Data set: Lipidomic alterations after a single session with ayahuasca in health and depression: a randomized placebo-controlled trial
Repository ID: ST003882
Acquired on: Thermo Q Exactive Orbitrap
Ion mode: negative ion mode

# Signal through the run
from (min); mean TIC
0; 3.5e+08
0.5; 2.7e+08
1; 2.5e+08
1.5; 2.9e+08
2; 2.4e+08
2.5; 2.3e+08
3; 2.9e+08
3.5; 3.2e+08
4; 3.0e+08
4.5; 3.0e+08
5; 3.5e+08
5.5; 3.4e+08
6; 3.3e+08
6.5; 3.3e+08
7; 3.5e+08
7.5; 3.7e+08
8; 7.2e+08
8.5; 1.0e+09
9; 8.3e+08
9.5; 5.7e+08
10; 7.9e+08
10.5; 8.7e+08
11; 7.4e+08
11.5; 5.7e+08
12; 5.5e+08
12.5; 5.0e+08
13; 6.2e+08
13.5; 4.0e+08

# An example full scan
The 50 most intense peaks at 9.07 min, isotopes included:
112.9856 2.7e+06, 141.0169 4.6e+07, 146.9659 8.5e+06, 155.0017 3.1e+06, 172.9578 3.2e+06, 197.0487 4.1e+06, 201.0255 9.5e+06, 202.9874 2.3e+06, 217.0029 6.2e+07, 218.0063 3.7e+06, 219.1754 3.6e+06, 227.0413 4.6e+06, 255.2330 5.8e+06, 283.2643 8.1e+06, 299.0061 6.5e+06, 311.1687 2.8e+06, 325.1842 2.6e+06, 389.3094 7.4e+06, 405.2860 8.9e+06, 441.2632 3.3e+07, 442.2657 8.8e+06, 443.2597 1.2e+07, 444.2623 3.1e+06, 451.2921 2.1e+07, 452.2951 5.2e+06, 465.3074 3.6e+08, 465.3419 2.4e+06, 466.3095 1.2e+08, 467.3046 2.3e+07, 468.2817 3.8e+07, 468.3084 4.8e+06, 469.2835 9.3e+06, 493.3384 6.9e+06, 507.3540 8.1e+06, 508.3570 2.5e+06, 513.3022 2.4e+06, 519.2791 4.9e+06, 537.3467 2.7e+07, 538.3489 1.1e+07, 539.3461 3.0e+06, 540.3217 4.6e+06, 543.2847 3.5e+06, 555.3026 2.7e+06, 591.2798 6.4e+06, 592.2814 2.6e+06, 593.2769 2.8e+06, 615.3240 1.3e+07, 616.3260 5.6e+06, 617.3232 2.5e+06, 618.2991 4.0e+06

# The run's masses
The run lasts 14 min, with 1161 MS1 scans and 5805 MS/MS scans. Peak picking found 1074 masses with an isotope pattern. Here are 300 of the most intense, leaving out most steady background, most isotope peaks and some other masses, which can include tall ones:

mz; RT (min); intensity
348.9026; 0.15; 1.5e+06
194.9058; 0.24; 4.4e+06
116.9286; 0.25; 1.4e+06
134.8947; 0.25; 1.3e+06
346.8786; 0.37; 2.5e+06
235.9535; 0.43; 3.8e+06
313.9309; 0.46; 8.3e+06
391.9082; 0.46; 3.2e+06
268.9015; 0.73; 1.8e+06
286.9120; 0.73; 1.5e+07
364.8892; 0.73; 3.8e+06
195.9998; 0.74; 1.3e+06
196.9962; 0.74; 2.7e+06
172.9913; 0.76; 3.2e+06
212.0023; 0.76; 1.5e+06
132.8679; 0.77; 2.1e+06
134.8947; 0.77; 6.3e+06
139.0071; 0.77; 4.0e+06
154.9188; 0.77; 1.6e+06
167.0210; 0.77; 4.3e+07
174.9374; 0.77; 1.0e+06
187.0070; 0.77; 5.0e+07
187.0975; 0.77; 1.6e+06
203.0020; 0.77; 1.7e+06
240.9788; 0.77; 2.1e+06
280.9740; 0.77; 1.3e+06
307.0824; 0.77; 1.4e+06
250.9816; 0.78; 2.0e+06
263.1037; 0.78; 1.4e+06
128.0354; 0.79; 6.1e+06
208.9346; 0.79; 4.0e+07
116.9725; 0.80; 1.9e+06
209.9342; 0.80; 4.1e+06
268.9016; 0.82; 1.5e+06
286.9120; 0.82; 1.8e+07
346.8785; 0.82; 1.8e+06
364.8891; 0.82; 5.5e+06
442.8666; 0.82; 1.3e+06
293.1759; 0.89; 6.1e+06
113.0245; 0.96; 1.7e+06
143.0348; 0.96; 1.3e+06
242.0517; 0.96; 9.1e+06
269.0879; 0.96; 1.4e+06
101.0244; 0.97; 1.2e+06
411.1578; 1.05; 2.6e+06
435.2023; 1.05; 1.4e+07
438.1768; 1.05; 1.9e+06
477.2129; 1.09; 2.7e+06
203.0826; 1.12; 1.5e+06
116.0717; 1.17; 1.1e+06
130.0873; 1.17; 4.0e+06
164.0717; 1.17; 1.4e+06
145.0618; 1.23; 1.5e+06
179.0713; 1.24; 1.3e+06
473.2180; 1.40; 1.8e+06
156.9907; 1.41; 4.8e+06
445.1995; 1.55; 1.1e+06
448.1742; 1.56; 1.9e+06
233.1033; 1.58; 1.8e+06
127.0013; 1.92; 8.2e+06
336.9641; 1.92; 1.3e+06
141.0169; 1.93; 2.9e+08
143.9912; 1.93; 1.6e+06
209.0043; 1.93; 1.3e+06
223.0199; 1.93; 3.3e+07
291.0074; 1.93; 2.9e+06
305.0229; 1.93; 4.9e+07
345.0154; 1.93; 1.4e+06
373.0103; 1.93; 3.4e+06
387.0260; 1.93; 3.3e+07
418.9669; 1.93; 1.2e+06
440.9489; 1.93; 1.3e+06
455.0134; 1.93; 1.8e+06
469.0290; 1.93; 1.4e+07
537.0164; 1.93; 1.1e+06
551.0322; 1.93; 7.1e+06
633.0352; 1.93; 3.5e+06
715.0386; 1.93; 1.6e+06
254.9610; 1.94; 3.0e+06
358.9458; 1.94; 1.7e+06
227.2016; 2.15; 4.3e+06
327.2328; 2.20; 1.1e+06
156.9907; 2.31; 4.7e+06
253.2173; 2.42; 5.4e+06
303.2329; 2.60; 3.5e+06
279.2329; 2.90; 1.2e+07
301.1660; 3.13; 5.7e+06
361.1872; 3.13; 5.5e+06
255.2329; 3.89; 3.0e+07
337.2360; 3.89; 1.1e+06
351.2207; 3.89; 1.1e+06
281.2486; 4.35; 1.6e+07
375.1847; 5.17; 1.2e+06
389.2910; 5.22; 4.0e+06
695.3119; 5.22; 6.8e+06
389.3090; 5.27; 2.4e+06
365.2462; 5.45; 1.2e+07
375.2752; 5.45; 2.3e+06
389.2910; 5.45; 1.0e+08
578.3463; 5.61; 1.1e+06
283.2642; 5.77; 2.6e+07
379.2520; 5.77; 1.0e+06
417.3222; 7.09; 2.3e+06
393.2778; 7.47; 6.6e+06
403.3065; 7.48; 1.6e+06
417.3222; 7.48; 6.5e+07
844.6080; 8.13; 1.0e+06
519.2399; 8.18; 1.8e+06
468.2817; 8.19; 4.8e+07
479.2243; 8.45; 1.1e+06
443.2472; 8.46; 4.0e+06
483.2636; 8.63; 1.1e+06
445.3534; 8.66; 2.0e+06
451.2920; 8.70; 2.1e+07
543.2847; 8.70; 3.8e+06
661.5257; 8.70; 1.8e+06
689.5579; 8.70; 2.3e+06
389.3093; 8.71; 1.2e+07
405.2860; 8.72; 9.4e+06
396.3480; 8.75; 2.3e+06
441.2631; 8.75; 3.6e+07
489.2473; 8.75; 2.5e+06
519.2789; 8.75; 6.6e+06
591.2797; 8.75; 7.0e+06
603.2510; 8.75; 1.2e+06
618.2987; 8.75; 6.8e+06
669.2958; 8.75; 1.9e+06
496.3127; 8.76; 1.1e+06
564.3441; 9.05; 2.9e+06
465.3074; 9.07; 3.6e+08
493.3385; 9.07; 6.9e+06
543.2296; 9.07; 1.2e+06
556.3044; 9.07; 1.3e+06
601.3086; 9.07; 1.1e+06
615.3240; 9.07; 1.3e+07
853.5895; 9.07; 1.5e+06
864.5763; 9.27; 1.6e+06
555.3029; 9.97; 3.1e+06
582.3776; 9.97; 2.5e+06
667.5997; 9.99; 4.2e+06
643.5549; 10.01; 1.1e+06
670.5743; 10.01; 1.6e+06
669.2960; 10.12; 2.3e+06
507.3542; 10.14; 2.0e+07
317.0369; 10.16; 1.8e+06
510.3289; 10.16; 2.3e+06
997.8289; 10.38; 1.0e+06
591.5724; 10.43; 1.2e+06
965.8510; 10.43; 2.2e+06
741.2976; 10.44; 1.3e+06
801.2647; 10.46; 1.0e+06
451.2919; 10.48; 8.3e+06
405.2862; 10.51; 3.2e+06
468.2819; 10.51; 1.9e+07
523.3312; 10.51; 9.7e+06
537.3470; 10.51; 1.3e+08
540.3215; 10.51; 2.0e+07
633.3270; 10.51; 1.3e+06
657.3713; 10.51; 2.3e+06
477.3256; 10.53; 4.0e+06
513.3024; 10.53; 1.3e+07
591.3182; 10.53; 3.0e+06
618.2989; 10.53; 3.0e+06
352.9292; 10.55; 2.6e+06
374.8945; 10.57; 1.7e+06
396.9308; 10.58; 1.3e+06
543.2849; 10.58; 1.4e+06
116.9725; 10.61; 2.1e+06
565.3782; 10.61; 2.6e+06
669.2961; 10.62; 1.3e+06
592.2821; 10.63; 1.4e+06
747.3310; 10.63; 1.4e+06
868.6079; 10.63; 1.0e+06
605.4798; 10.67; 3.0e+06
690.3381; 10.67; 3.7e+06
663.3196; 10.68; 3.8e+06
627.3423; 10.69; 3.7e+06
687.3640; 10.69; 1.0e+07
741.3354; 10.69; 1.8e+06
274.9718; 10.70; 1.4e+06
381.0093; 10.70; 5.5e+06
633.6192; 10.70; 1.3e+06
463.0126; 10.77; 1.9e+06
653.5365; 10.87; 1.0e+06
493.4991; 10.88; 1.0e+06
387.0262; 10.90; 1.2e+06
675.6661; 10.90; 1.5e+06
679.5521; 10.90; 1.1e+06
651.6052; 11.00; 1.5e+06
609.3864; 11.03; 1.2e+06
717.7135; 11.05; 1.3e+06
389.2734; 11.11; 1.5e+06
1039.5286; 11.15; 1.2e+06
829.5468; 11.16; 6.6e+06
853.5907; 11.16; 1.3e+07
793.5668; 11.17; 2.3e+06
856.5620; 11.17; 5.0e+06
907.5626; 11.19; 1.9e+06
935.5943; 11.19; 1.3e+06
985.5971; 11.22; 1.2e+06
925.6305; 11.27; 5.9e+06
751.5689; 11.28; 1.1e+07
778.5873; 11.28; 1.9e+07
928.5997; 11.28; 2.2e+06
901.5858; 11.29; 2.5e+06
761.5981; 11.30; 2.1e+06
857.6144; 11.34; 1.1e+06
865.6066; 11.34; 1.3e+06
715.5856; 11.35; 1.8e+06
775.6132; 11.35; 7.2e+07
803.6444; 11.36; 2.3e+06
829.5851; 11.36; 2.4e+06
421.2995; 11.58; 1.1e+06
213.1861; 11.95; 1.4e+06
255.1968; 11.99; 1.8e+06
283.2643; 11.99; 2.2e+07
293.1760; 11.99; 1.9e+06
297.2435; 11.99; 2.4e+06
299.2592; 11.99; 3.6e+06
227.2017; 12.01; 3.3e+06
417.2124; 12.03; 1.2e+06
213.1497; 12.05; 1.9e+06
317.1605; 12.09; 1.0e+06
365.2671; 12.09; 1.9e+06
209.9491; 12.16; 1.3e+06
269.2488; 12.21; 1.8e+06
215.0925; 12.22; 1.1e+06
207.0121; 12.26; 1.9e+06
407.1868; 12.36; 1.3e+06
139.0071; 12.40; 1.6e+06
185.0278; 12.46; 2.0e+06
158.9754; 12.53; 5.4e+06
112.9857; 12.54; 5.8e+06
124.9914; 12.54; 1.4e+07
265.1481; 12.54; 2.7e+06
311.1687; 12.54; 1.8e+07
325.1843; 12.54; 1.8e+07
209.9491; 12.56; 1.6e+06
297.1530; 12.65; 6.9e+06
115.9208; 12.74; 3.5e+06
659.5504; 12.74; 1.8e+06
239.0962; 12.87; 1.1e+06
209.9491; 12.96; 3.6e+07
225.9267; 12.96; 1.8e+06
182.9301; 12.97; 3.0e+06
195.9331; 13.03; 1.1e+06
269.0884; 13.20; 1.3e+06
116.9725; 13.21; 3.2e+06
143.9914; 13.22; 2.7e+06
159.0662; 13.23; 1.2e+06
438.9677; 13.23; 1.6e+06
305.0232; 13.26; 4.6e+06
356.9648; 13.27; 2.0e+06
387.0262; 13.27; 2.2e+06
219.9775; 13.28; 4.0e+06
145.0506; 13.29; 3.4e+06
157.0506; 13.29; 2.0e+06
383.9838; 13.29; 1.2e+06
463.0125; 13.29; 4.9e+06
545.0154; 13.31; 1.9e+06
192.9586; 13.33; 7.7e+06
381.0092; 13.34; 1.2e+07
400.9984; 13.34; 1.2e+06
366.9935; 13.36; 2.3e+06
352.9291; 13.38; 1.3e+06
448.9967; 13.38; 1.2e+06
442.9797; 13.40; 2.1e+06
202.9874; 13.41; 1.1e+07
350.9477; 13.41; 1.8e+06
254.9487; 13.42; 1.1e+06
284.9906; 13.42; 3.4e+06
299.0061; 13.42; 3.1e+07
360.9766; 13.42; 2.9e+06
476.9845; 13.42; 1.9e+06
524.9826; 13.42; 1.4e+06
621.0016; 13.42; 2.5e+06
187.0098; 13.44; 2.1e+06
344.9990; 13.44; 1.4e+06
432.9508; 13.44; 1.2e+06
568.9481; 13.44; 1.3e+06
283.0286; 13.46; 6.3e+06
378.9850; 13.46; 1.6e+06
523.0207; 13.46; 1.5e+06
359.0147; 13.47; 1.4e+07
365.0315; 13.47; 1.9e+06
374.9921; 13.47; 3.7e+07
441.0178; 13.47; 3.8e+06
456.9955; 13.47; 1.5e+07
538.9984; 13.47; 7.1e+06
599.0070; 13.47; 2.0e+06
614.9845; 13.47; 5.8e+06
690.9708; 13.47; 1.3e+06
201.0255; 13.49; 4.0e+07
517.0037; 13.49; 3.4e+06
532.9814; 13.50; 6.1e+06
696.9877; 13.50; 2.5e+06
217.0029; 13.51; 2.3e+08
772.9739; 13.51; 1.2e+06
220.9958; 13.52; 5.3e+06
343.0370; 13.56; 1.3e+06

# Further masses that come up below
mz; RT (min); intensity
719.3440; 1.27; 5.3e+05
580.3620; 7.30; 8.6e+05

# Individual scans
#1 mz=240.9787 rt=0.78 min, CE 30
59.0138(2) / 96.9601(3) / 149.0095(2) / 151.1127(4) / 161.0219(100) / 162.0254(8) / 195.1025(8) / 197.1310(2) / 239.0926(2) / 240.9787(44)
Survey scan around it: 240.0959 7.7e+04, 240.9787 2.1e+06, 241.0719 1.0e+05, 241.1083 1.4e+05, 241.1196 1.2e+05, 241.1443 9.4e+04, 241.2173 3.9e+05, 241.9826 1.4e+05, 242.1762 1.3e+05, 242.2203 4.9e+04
[M-H+HCOONa]- of C6H6O4S; best candidate, uncertain: Phenylsulfate, O=S(=O)(O)Oc1ccccc1. Another ion of the same compound would help confirm this.
Annotated peaks: 161.0219 = C7H6NaO3- (SO3 lost); 240.9787 = C7H6NaO6S- (precursor)

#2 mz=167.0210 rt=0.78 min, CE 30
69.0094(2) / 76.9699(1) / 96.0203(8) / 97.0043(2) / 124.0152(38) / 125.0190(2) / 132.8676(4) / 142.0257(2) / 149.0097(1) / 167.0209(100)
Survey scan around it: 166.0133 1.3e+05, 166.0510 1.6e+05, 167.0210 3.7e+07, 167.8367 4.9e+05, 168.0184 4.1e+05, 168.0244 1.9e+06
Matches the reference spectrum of Uric acid. Formula C5H4N4O3, ion [M-H]-, structure O=c1[nH]c(=O)c2[nH]c(=O)[nH]c2[nH]1. (Organoheterocyclic compounds > Imidazopyrimidines).
Annotated peaks: 69.0094 = C2HN2O- (C3H2N2O2 lost); 96.0203 = C3H2N3O- (C2HNO2 lost); 97.0043 = C3HN2O2- (C2H2N2O lost); 124.0152 = C4H2N3O2- (HNCO lost); 167.0209 = C5H3N4O3- (precursor)

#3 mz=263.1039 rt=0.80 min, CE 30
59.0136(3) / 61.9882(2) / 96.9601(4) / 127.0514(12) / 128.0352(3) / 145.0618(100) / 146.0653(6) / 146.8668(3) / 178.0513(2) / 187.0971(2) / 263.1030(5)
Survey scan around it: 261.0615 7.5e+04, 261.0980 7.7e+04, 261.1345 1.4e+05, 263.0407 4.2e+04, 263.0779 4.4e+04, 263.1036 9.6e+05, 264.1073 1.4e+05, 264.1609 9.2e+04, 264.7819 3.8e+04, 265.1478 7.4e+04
Neutral formula C13H16N2O4 ([M-H]-); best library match Phenylacetylglutamine, SMILES NC(=O)CCC(NC(=O)Cc1ccccc1)C(=O)O. Compound class: Carboxylic acids and derivatives.
Annotated peaks: 127.0514 = C5H7N2O2- (C8H8O2 lost); 128.0352 = C5H6NO3- (piece *C(CCC(N)=O)C(=O)O); 145.0618 = C5H9N2O3- (piece *NC(CCC(N)=O)C(=O)O); 263.1030 = C13H15N2O4- (precursor)

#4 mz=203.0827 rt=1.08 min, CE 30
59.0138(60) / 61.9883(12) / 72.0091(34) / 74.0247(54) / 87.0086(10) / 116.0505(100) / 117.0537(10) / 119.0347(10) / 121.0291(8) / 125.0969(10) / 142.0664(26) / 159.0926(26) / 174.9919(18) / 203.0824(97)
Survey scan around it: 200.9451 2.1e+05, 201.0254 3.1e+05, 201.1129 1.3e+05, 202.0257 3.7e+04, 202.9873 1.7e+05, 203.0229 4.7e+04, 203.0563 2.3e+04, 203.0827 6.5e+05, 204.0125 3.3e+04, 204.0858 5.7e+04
Tentative: Tryptophan (C11H12N2O2, [M-H]-), NC(Cc1c[nH]c2ccccc12)C(=O)O, or a close isomer. Class: Organoheterocyclic compounds > Indoles and derivatives.
Annotated peaks: 72.0091 = C2H2NO2- (C9H9N lost); 74.0247 = C2H4NO2- (C9H7N lost); 116.0505 = C8H6N- (C3H5NO2 lost); 142.0664 = C10H8N- (CH3NO2 lost); 159.0926 = C10H11N2- (CO2 lost); 203.0824 = C11H11N2O2- (precursor)

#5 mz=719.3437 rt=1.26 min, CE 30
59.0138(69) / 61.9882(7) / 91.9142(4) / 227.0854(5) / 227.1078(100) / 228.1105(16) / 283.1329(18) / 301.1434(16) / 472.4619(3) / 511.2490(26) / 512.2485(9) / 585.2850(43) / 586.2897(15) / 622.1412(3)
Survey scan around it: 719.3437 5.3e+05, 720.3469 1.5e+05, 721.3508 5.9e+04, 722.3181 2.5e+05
[M+CH3COO]- of C39H48O9; best candidate, uncertain: CC(C)(c1ccc(OCC(O)CO)cc1)c1ccc(OCC(O)COc2ccc(C(C)(C)c3ccc(OCC(O)CO)cc3)cc2)cc1.
Annotated peaks: 59.0138 = C2H3O2-; 227.1078 = C15H15O2-; 283.1329 = C18H19O3-; 301.1434 = C18H21O4-; 511.2490 = C33H35O5-; 585.2850 = C36H41O7- (C5H10O4 lost)
Chance of each structure for C39H48O9 [M+CH3COO]-: CC(C)(c1ccc(OCC(O)CO)cc1)c1ccc(OCC(O)COc2ccc(C(C)(C)c3ccc(OCC(O)CO)cc3)cc2)cc1 56%; none of these 44%

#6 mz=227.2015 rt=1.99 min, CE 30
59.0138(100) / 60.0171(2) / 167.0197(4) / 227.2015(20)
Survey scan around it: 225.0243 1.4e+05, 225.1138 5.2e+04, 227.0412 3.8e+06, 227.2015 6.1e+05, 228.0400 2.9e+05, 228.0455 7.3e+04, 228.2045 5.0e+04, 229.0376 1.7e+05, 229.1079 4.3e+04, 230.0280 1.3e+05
Likely formula C14H28O2 ([M-H]-, ion C14H27O2-). Class: Fatty Acyls.
Annotated peaks: 59.0138 = C2H3O2- (C12H24 lost); 227.2015 = C14H27O2- (precursor)
Chance of each structure for C14H28O2 [M-H]-: Dodecyl acetate, CCCCCCCCCCCCOC(C)=O 45%; none of these 55%

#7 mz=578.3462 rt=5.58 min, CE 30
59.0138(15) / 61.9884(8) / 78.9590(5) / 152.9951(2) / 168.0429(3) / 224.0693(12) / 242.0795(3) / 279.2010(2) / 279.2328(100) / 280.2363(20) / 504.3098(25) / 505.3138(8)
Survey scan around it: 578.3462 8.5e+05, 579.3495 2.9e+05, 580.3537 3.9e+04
Probably LPC 18:2, C26H50NO7P, as [M+CH3COO]-.
Annotated peaks: 59.0138 = C2H3O2-; 78.9590 = O3P-; 224.0693 = C7H15NO5P-; 279.2328 = C18H31O2-; 504.3098 = C25H47NO7P- (C3H6O2 lost)

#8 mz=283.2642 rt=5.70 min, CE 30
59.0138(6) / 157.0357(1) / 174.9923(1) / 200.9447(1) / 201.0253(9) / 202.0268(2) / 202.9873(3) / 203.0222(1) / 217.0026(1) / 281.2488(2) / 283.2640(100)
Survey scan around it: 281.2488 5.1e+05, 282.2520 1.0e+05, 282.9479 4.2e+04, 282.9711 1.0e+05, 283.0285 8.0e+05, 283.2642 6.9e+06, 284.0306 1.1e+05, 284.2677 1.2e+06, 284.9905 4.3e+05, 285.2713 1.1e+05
Likely formula C18H36O2 ([M-H]-, ion C18H35O2-).

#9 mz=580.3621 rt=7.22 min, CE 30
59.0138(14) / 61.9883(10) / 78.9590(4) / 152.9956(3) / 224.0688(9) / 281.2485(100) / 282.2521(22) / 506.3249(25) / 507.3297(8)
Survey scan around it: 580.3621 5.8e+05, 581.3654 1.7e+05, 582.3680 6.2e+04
Tentatively the lipid LPC 18:1 (C26H52NO7P, [M+CH3COO]-).
Annotated peaks: 59.0138 = C2H3O2-; 224.0688 = C7H15NO5P-; 281.2485 = C18H33O2-; 506.3249 = C25H49NO7P- (C3H6O2 lost)

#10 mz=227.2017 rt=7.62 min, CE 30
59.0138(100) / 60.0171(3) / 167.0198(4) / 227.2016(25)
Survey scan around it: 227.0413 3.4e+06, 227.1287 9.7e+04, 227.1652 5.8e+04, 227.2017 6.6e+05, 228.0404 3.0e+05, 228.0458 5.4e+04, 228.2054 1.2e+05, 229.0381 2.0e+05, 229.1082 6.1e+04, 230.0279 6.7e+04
Likely formula C14H28O2 ([M-H]-, ion C14H27O2-). Class: Fatty Acyls.
Annotated peaks: 59.0138 = C2H3O2- (C12H24 lost); 227.2016 = C14H27O2- (precursor)
Chance of each structure for C14H28O2 [M-H]-: Dodecyl acetate, CCCCCCCCCCCCOC(C)=O 45%; none of these 55%

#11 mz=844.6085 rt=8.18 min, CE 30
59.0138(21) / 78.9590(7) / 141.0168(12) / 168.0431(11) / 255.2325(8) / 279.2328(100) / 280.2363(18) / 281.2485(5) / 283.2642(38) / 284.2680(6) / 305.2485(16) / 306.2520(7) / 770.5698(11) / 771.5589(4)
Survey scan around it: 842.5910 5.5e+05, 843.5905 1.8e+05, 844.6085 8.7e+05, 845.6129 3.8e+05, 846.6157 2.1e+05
Fragments are those of a phosphatidylcholine. Mass fits PC 18:0_18:2, C44H84NO8P, as [M+CH3COO]-. Double-bond positions are not determined.
Annotated peaks: 59.0138 = C2H3O2-; 78.9590 = O3P-; 168.0431 = C4H11NO4P-; 255.2325 = C16H31O2-; 279.2328 = C18H31O2-; 281.2485 = C18H33O2-; 283.2642 = C18H35O2-; 305.2485 = C20H33O2-; 770.5698 = C43H81NO8P- (C3H6O2 lost)

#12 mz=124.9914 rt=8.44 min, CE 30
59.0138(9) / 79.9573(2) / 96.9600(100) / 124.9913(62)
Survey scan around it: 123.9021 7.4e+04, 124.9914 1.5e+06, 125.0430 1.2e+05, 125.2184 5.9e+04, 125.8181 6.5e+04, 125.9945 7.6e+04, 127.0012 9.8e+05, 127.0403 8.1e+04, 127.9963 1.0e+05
[M-H]- of C2H6O4S, probably Ethyl sulfate, CCOS(=O)(=O)O. Class: Organic sulfuric acids and derivatives.
Annotated peaks: 59.0138 = C2H3O2- (H2O2S lost); 96.9600 = HO4S- hydrogen sulfate; 124.9913 = C2H5O4S- (precursor)
Chance of each structure for C2H6O4S [M-H]-: Ethyl sulfate, CCOS(=O)(=O)O 88%; none of these 12%

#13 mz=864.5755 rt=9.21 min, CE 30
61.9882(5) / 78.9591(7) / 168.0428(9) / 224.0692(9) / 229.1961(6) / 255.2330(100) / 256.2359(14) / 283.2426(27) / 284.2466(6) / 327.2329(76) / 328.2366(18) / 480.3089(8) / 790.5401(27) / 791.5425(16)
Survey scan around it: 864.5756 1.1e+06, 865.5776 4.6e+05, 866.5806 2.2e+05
[M+CH3COO]- of PC 16:0_22:6, C46H80NO8P (rule-based lipid annotation).
Annotated peaks: 78.9591 = O3P-; 168.0428 = C4H11NO4P-; 224.0692 = C7H15NO5P-; 229.1961 = C17H25-; 255.2330 = C16H31O2-; 283.2426 = C21H31-; 327.2329 = C22H31O2-; 480.3089 = C23H47NO7P-; 790.5401 = C45H77NO8P- (C3H6O2 lost)

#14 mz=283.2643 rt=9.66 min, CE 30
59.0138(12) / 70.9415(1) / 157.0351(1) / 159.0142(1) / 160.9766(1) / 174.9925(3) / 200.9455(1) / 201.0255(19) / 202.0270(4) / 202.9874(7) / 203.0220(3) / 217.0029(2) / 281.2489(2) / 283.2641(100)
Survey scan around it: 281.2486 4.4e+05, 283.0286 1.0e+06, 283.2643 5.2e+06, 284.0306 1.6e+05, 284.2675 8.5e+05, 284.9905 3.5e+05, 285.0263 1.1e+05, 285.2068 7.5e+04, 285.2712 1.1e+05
Likely formula C18H36O2 ([M-H]-, ion C18H35O2-).

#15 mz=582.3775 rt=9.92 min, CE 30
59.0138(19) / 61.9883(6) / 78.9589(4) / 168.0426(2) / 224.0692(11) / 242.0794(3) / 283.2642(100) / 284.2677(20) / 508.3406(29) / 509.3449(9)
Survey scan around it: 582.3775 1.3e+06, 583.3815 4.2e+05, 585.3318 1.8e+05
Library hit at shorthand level: LPC 18:0 | C26H54NO7P | [M+CH3COO]-. Compound class: lysophosphatidylcholine.
Annotated peaks: 78.9589 = O3P-; 168.0426 = C4H11NO4P-; 224.0692 = C7H15NO5P-; 242.0794 = C7H17NO6P-; 283.2642 = C18H35O2-; 508.3406 = C25H51NO7P- (C3H6O2 lost)

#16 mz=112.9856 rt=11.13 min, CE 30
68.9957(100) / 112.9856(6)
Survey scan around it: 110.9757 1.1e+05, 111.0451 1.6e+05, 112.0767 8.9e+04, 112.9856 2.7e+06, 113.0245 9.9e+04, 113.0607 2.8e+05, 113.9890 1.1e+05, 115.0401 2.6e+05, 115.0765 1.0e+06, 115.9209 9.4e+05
Likely formula C2HF3O2 ([M-H]-, ion C2F3O2-). Class: Carboxylic acids and derivatives.
Annotated peaks: 68.9957 = CF3- (CO2 lost); 112.9856 = C2F3O2- (precursor)
Chance of each structure for C2HF3O2 [M-H]-: Trifluoroacetic acid, O=C(O)C(F)(F)F 49%; 2,2-difluoro-2-hydroxyacetyl fluoride, O=C(F)C(O)(F)F 10%; difluoromethyl carbonofluoridate, O=C(F)OC(F)F 5%; none of these 36%

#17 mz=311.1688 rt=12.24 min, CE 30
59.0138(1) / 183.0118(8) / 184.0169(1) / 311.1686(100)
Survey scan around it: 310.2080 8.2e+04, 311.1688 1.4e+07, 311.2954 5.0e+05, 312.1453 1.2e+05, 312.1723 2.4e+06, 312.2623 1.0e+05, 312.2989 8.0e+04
Likely formula C17H28O3S ([M-H]-, ion C17H27O3S-). Class: Benzene and substituted derivatives.
Annotated peaks: 59.0138 = C2H3O2-; 183.0118 = C8H7O3S- (C9H20 lost); 311.1686 = C17H27O3S- (precursor)
Chance of each structure for C17H28O3S [M-H]-: 4-undecan-3-ylbenzenesulfonic acid, CCCCCCCCC(CC)c1ccc(S(=O)(=O)O)cc1 13%; 4-undecan-6-ylbenzenesulfonic acid, CCCCCC(CCCCC)c1ccc(S(=O)(=O)O)cc1 11%; C11-LAS, CCCCCCC(CCCC)c1ccc(S(=O)(=O)O)cc1 7%; 4-undecan-2-ylbenzenesulfonic acid, CCCCCCCCCC(C)c1ccc(S(=O)(=O)O)cc1 7%; none of these 62%

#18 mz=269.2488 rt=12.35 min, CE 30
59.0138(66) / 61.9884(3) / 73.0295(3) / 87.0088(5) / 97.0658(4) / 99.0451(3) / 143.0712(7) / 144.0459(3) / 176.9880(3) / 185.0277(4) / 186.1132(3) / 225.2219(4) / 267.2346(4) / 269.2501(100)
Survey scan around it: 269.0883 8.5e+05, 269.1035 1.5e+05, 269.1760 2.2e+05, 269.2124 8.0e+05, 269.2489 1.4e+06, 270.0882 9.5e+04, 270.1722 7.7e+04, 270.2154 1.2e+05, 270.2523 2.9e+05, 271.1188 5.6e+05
Likely formula C17H34O2 ([M-H]-, ion C17H33O2-). The spectrum may be mixed.
Annotated peaks: 59.0138 = C2H3O2-; 73.0295 = C3H5O2- (C14H28 lost); 97.0658 = C6H9O- (C11H24O lost); 225.2219 = C15H29O- (C2H4O lost); 269.2501 = C17H33O2- (precursor)
Chance of each structure for C17H34O2 [M-H]-: Isopropyl myristate, CCCCCCCCCCCCCC(=O)OC(C)C 8%; Pentadecyl acetate, CCCCCCCCCCCCCCCOC(C)=O 3%; none of these 89%

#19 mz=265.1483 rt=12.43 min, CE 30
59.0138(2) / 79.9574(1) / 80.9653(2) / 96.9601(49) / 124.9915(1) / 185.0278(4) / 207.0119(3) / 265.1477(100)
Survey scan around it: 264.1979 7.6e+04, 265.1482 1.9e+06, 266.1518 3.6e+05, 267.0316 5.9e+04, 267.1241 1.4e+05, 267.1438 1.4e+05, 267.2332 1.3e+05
[M-H]- of C12H26O4S; a weak lead is Dodecyl sulfate, CCCCCCCCCCCCOS(=O)(=O)O or something close to it. Class: Organic sulfuric acids and derivatives.
Annotated peaks: 59.0138 = C2H3O2-; 96.9601 = HO4S- (C12H24 lost); 265.1477 = C12H25O4S- (precursor)

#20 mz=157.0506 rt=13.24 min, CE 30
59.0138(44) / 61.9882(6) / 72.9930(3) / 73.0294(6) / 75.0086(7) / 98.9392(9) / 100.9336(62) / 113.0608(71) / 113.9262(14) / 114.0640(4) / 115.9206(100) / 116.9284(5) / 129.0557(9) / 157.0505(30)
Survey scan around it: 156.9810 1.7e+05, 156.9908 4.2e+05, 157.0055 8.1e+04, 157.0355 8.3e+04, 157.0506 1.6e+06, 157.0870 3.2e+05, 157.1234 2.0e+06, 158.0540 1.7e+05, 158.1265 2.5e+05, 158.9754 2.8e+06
Likely formula C7H10O4 ([M-H]-, ion C7H9O4-). The spectrum may be mixed.

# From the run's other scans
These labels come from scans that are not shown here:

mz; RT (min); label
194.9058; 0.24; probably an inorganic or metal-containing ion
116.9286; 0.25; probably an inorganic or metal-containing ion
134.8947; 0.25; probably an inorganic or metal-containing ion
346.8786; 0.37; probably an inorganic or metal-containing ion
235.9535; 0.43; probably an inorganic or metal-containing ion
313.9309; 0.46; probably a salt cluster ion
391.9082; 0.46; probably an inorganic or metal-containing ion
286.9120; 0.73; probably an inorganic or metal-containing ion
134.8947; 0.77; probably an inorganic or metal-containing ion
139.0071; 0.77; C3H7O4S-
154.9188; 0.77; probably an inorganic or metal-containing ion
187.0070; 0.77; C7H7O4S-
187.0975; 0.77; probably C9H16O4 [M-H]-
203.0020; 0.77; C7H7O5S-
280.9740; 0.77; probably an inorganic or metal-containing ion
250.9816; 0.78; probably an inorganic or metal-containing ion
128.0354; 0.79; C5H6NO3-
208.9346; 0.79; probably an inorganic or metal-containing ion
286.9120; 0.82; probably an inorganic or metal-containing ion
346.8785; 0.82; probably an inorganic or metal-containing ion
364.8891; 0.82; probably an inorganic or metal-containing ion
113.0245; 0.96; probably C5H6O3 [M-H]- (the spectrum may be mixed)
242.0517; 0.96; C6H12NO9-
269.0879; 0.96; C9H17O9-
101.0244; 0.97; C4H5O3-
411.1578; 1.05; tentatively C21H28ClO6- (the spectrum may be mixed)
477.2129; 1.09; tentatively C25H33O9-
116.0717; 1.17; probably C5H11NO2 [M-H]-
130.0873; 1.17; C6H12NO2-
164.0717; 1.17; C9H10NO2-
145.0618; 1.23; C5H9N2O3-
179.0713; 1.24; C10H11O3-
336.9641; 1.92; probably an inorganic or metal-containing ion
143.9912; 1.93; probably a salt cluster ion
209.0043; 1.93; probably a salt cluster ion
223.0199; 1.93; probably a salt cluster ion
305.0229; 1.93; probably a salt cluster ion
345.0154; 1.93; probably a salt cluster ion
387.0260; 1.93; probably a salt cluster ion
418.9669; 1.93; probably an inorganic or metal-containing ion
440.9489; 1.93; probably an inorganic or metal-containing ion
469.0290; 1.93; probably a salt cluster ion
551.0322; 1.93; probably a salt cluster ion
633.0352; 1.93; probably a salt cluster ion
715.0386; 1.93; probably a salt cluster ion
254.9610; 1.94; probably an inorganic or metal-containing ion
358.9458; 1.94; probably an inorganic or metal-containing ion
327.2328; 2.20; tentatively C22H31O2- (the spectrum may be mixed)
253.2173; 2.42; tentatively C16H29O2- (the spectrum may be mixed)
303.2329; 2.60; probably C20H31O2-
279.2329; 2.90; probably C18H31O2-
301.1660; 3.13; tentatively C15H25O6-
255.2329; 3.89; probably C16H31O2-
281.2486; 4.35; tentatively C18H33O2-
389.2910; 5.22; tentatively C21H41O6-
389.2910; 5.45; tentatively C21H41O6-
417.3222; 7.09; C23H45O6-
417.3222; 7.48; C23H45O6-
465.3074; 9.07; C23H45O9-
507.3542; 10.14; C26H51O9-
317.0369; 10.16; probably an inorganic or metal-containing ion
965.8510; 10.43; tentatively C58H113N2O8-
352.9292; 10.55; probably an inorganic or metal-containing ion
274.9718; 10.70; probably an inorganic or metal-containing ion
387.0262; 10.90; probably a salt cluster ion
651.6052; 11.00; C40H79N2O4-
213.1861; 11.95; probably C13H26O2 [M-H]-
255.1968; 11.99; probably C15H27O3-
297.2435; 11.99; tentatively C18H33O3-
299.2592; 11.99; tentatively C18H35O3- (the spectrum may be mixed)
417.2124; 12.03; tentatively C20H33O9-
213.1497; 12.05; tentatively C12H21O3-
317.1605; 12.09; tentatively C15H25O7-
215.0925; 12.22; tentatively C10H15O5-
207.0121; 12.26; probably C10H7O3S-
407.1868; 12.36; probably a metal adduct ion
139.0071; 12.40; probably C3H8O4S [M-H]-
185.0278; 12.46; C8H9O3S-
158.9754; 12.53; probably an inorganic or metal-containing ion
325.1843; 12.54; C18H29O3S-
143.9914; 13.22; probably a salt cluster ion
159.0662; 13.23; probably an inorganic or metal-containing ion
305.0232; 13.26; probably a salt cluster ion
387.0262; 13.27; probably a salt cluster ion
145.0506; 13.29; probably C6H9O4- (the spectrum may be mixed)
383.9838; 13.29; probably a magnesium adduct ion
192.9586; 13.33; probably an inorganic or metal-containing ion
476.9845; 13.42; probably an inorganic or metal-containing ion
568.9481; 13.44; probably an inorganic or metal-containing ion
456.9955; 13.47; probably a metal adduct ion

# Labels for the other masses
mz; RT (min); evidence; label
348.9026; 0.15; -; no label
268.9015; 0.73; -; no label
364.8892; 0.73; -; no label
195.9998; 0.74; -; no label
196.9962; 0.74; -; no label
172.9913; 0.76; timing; probably [M-H]- of the molecule that gives 240.9788 (tentatively Phenylsulfate)
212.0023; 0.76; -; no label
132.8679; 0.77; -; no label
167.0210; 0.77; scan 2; putatively Uric acid, C5H4N4O3 [M-H]-
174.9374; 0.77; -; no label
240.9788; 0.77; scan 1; tentatively Phenylsulfate, C6H6O4S [M-H+HCOONa]-
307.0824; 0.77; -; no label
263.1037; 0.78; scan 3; putatively Phenylacetylglutamine, C13H16N2O4 [M-H]-
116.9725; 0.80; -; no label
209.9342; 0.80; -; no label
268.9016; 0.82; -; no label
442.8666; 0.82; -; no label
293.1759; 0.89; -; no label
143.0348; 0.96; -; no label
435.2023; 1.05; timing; probably [M+CH3COO]- of the molecule that gives 411.1578 (tentatively C21H28O6)
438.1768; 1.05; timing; probably [M+NO3]- of the molecule that gives 411.1578 (tentatively C21H28O6)
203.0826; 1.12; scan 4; tentatively Tryptophan or an isomer, C11H12N2O2 [M-H]-
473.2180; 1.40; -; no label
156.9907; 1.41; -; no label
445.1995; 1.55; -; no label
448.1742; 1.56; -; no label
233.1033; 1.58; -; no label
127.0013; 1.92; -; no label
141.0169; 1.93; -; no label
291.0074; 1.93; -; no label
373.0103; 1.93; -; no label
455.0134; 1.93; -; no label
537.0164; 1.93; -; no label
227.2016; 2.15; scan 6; probably C14H28O2 [M-H]-
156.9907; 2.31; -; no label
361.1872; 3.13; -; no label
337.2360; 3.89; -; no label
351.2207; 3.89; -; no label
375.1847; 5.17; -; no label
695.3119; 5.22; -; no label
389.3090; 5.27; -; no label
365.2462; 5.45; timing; probably [M+Cl]- of the molecule that gives 389.2910 (tentatively C19H38O4)
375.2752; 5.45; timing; probably [M+HCOO]- of the molecule that gives 389.2910 (tentatively C19H38O4)
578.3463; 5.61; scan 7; likely LPC 18:2, C26H50NO7P [M+CH3COO]-
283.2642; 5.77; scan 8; probably C18H36O2 [M-H]-
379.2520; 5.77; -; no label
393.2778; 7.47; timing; probably [M+Cl]- of the molecule that gives 417.3222 (C21H42O4)
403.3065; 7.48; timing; probably [M+HCOO]- of the molecule that gives 417.3222 (C21H42O4)
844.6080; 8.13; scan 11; PC 18:0_18:2, C44H84NO8P [M+CH3COO]-
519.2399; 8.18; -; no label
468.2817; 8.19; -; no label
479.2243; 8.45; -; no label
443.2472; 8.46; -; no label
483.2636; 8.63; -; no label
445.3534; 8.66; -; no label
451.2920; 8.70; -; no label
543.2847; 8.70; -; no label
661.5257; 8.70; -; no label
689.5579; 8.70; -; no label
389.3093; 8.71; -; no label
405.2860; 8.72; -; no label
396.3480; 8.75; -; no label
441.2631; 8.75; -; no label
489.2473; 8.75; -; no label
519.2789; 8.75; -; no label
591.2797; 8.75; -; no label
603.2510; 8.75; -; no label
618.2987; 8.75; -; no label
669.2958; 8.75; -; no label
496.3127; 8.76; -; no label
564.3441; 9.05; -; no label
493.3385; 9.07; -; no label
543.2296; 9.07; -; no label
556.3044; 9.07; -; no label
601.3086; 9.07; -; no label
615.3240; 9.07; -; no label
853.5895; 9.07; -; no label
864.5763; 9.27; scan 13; PC 16:0_22:6, C46H80NO8P [M+CH3COO]-
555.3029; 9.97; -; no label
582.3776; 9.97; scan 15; putatively LPC 18:0, C26H54NO7P [M+CH3COO]-
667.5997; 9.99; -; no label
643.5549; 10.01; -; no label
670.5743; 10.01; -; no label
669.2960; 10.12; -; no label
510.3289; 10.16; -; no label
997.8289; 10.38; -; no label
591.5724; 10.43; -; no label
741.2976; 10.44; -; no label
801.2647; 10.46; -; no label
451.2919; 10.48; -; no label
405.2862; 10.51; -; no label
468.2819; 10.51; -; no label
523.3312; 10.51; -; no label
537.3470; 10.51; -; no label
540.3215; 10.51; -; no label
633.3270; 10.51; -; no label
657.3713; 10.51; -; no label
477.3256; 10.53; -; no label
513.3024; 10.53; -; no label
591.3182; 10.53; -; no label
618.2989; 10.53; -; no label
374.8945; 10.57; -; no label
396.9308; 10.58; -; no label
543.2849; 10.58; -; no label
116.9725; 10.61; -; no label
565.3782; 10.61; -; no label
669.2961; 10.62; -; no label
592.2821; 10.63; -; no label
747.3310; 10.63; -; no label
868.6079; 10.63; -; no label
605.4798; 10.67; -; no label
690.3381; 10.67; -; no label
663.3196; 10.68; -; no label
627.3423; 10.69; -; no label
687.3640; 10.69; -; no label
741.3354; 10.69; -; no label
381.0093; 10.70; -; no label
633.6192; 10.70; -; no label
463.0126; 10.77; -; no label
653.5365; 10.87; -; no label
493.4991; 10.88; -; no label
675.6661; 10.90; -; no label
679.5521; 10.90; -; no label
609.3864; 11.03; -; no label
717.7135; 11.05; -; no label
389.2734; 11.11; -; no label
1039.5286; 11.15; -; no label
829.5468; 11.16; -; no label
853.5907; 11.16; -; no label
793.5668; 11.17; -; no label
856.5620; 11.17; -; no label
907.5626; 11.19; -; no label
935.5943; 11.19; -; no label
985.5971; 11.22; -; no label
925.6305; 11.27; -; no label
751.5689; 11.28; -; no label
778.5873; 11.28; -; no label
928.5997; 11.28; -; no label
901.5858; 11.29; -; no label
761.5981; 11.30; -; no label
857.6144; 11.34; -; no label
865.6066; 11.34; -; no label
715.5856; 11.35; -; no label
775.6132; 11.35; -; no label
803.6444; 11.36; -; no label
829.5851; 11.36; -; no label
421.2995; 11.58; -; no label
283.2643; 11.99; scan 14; probably C18H36O2 [M-H]-
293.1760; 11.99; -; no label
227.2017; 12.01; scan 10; probably C14H28O2 [M-H]-
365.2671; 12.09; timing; probably [M-H+CH3COONa]- of the molecule that gives 283.2643 (C18H36O2)
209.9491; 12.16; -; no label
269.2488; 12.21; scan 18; probably C17H34O2 [M-H]- (the spectrum may be mixed)
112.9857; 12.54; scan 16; probably C2HF3O2 [M-H]-
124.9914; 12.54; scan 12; likely Ethyl sulfate, C2H6O4S [M-H]-
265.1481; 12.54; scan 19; tentatively Dodecyl sulfate or an isomer, C12H26O4S [M-H]-, usually a lab contaminant
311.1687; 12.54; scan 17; probably C17H28O3S [M-H]-
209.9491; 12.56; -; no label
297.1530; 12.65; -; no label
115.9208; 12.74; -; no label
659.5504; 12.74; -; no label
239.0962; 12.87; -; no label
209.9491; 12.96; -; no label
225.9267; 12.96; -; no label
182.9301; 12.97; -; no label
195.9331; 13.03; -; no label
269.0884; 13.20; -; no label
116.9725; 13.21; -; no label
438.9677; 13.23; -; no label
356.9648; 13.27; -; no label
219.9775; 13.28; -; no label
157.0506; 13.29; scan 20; probably C7H10O4 [M-H]- (the spectrum may be mixed)
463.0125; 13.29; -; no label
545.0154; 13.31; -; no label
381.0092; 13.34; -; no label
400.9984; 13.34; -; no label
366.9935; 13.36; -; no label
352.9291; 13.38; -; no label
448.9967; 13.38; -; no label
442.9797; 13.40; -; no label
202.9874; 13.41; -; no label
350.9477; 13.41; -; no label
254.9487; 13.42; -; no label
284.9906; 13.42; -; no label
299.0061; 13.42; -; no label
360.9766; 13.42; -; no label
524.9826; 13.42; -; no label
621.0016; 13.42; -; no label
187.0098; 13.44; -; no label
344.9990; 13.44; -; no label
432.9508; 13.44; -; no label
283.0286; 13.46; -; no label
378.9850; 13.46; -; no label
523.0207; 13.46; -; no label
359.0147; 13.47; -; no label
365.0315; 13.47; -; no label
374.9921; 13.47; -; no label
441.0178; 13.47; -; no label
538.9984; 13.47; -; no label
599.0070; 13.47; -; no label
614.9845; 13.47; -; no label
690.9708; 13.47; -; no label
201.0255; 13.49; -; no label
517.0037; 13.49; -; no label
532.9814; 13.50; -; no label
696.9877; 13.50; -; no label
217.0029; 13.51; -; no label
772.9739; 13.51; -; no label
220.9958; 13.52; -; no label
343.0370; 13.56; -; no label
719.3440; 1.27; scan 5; tentatively CC(C)(c1ccc(OCC(O)CO)cc1)c1ccc(OCC(O)COc2ccc(C(C)(C)c3ccc(OCC(O)CO)cc3)cc2)cc1, C39H48O9 [M+CH3COO]-, usually a lab contaminant
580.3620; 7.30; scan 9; tentatively LPC 18:1, C26H52NO7P [M+CH3COO]-

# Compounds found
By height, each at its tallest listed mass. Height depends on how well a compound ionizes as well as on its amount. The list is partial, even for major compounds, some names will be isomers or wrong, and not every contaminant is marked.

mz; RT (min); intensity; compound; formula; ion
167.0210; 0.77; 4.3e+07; putatively Uric acid; C5H4N4O3; [M-H]-
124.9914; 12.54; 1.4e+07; likely Ethyl sulfate; C2H6O4S; [M-H]-
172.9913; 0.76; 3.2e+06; tentatively Phenylsulfate; C6H6O4S; probably [M-H]-
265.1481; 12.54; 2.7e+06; tentatively Dodecyl sulfate or an isomer, usually a lab contaminant; C12H26O4S; [M-H]-
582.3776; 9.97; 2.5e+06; putatively LPC 18:0; C26H54NO7P; [M+CH3COO]-
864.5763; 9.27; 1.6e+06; PC 16:0_22:6; C46H80NO8P; [M+CH3COO]-
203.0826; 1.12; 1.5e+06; tentatively Tryptophan or an isomer; C11H12N2O2; [M-H]-
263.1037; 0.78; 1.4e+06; putatively Phenylacetylglutamine; C13H16N2O4; [M-H]-
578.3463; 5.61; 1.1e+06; likely LPC 18:2; C26H50NO7P; [M+CH3COO]-
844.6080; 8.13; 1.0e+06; PC 18:0_18:2; C44H84NO8P; [M+CH3COO]-
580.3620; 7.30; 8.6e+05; tentatively LPC 18:1; C26H52NO7P; [M+CH3COO]-
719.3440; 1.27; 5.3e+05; tentatively CC(C)(c1ccc(OCC(O)CO)cc1)c1ccc(OCC(O)COc2ccc(C(C)(C)c3ccc(OCC(O)CO)cc3)cc2)cc1, usually a lab contaminant; C39H48O9; [M+CH3COO]-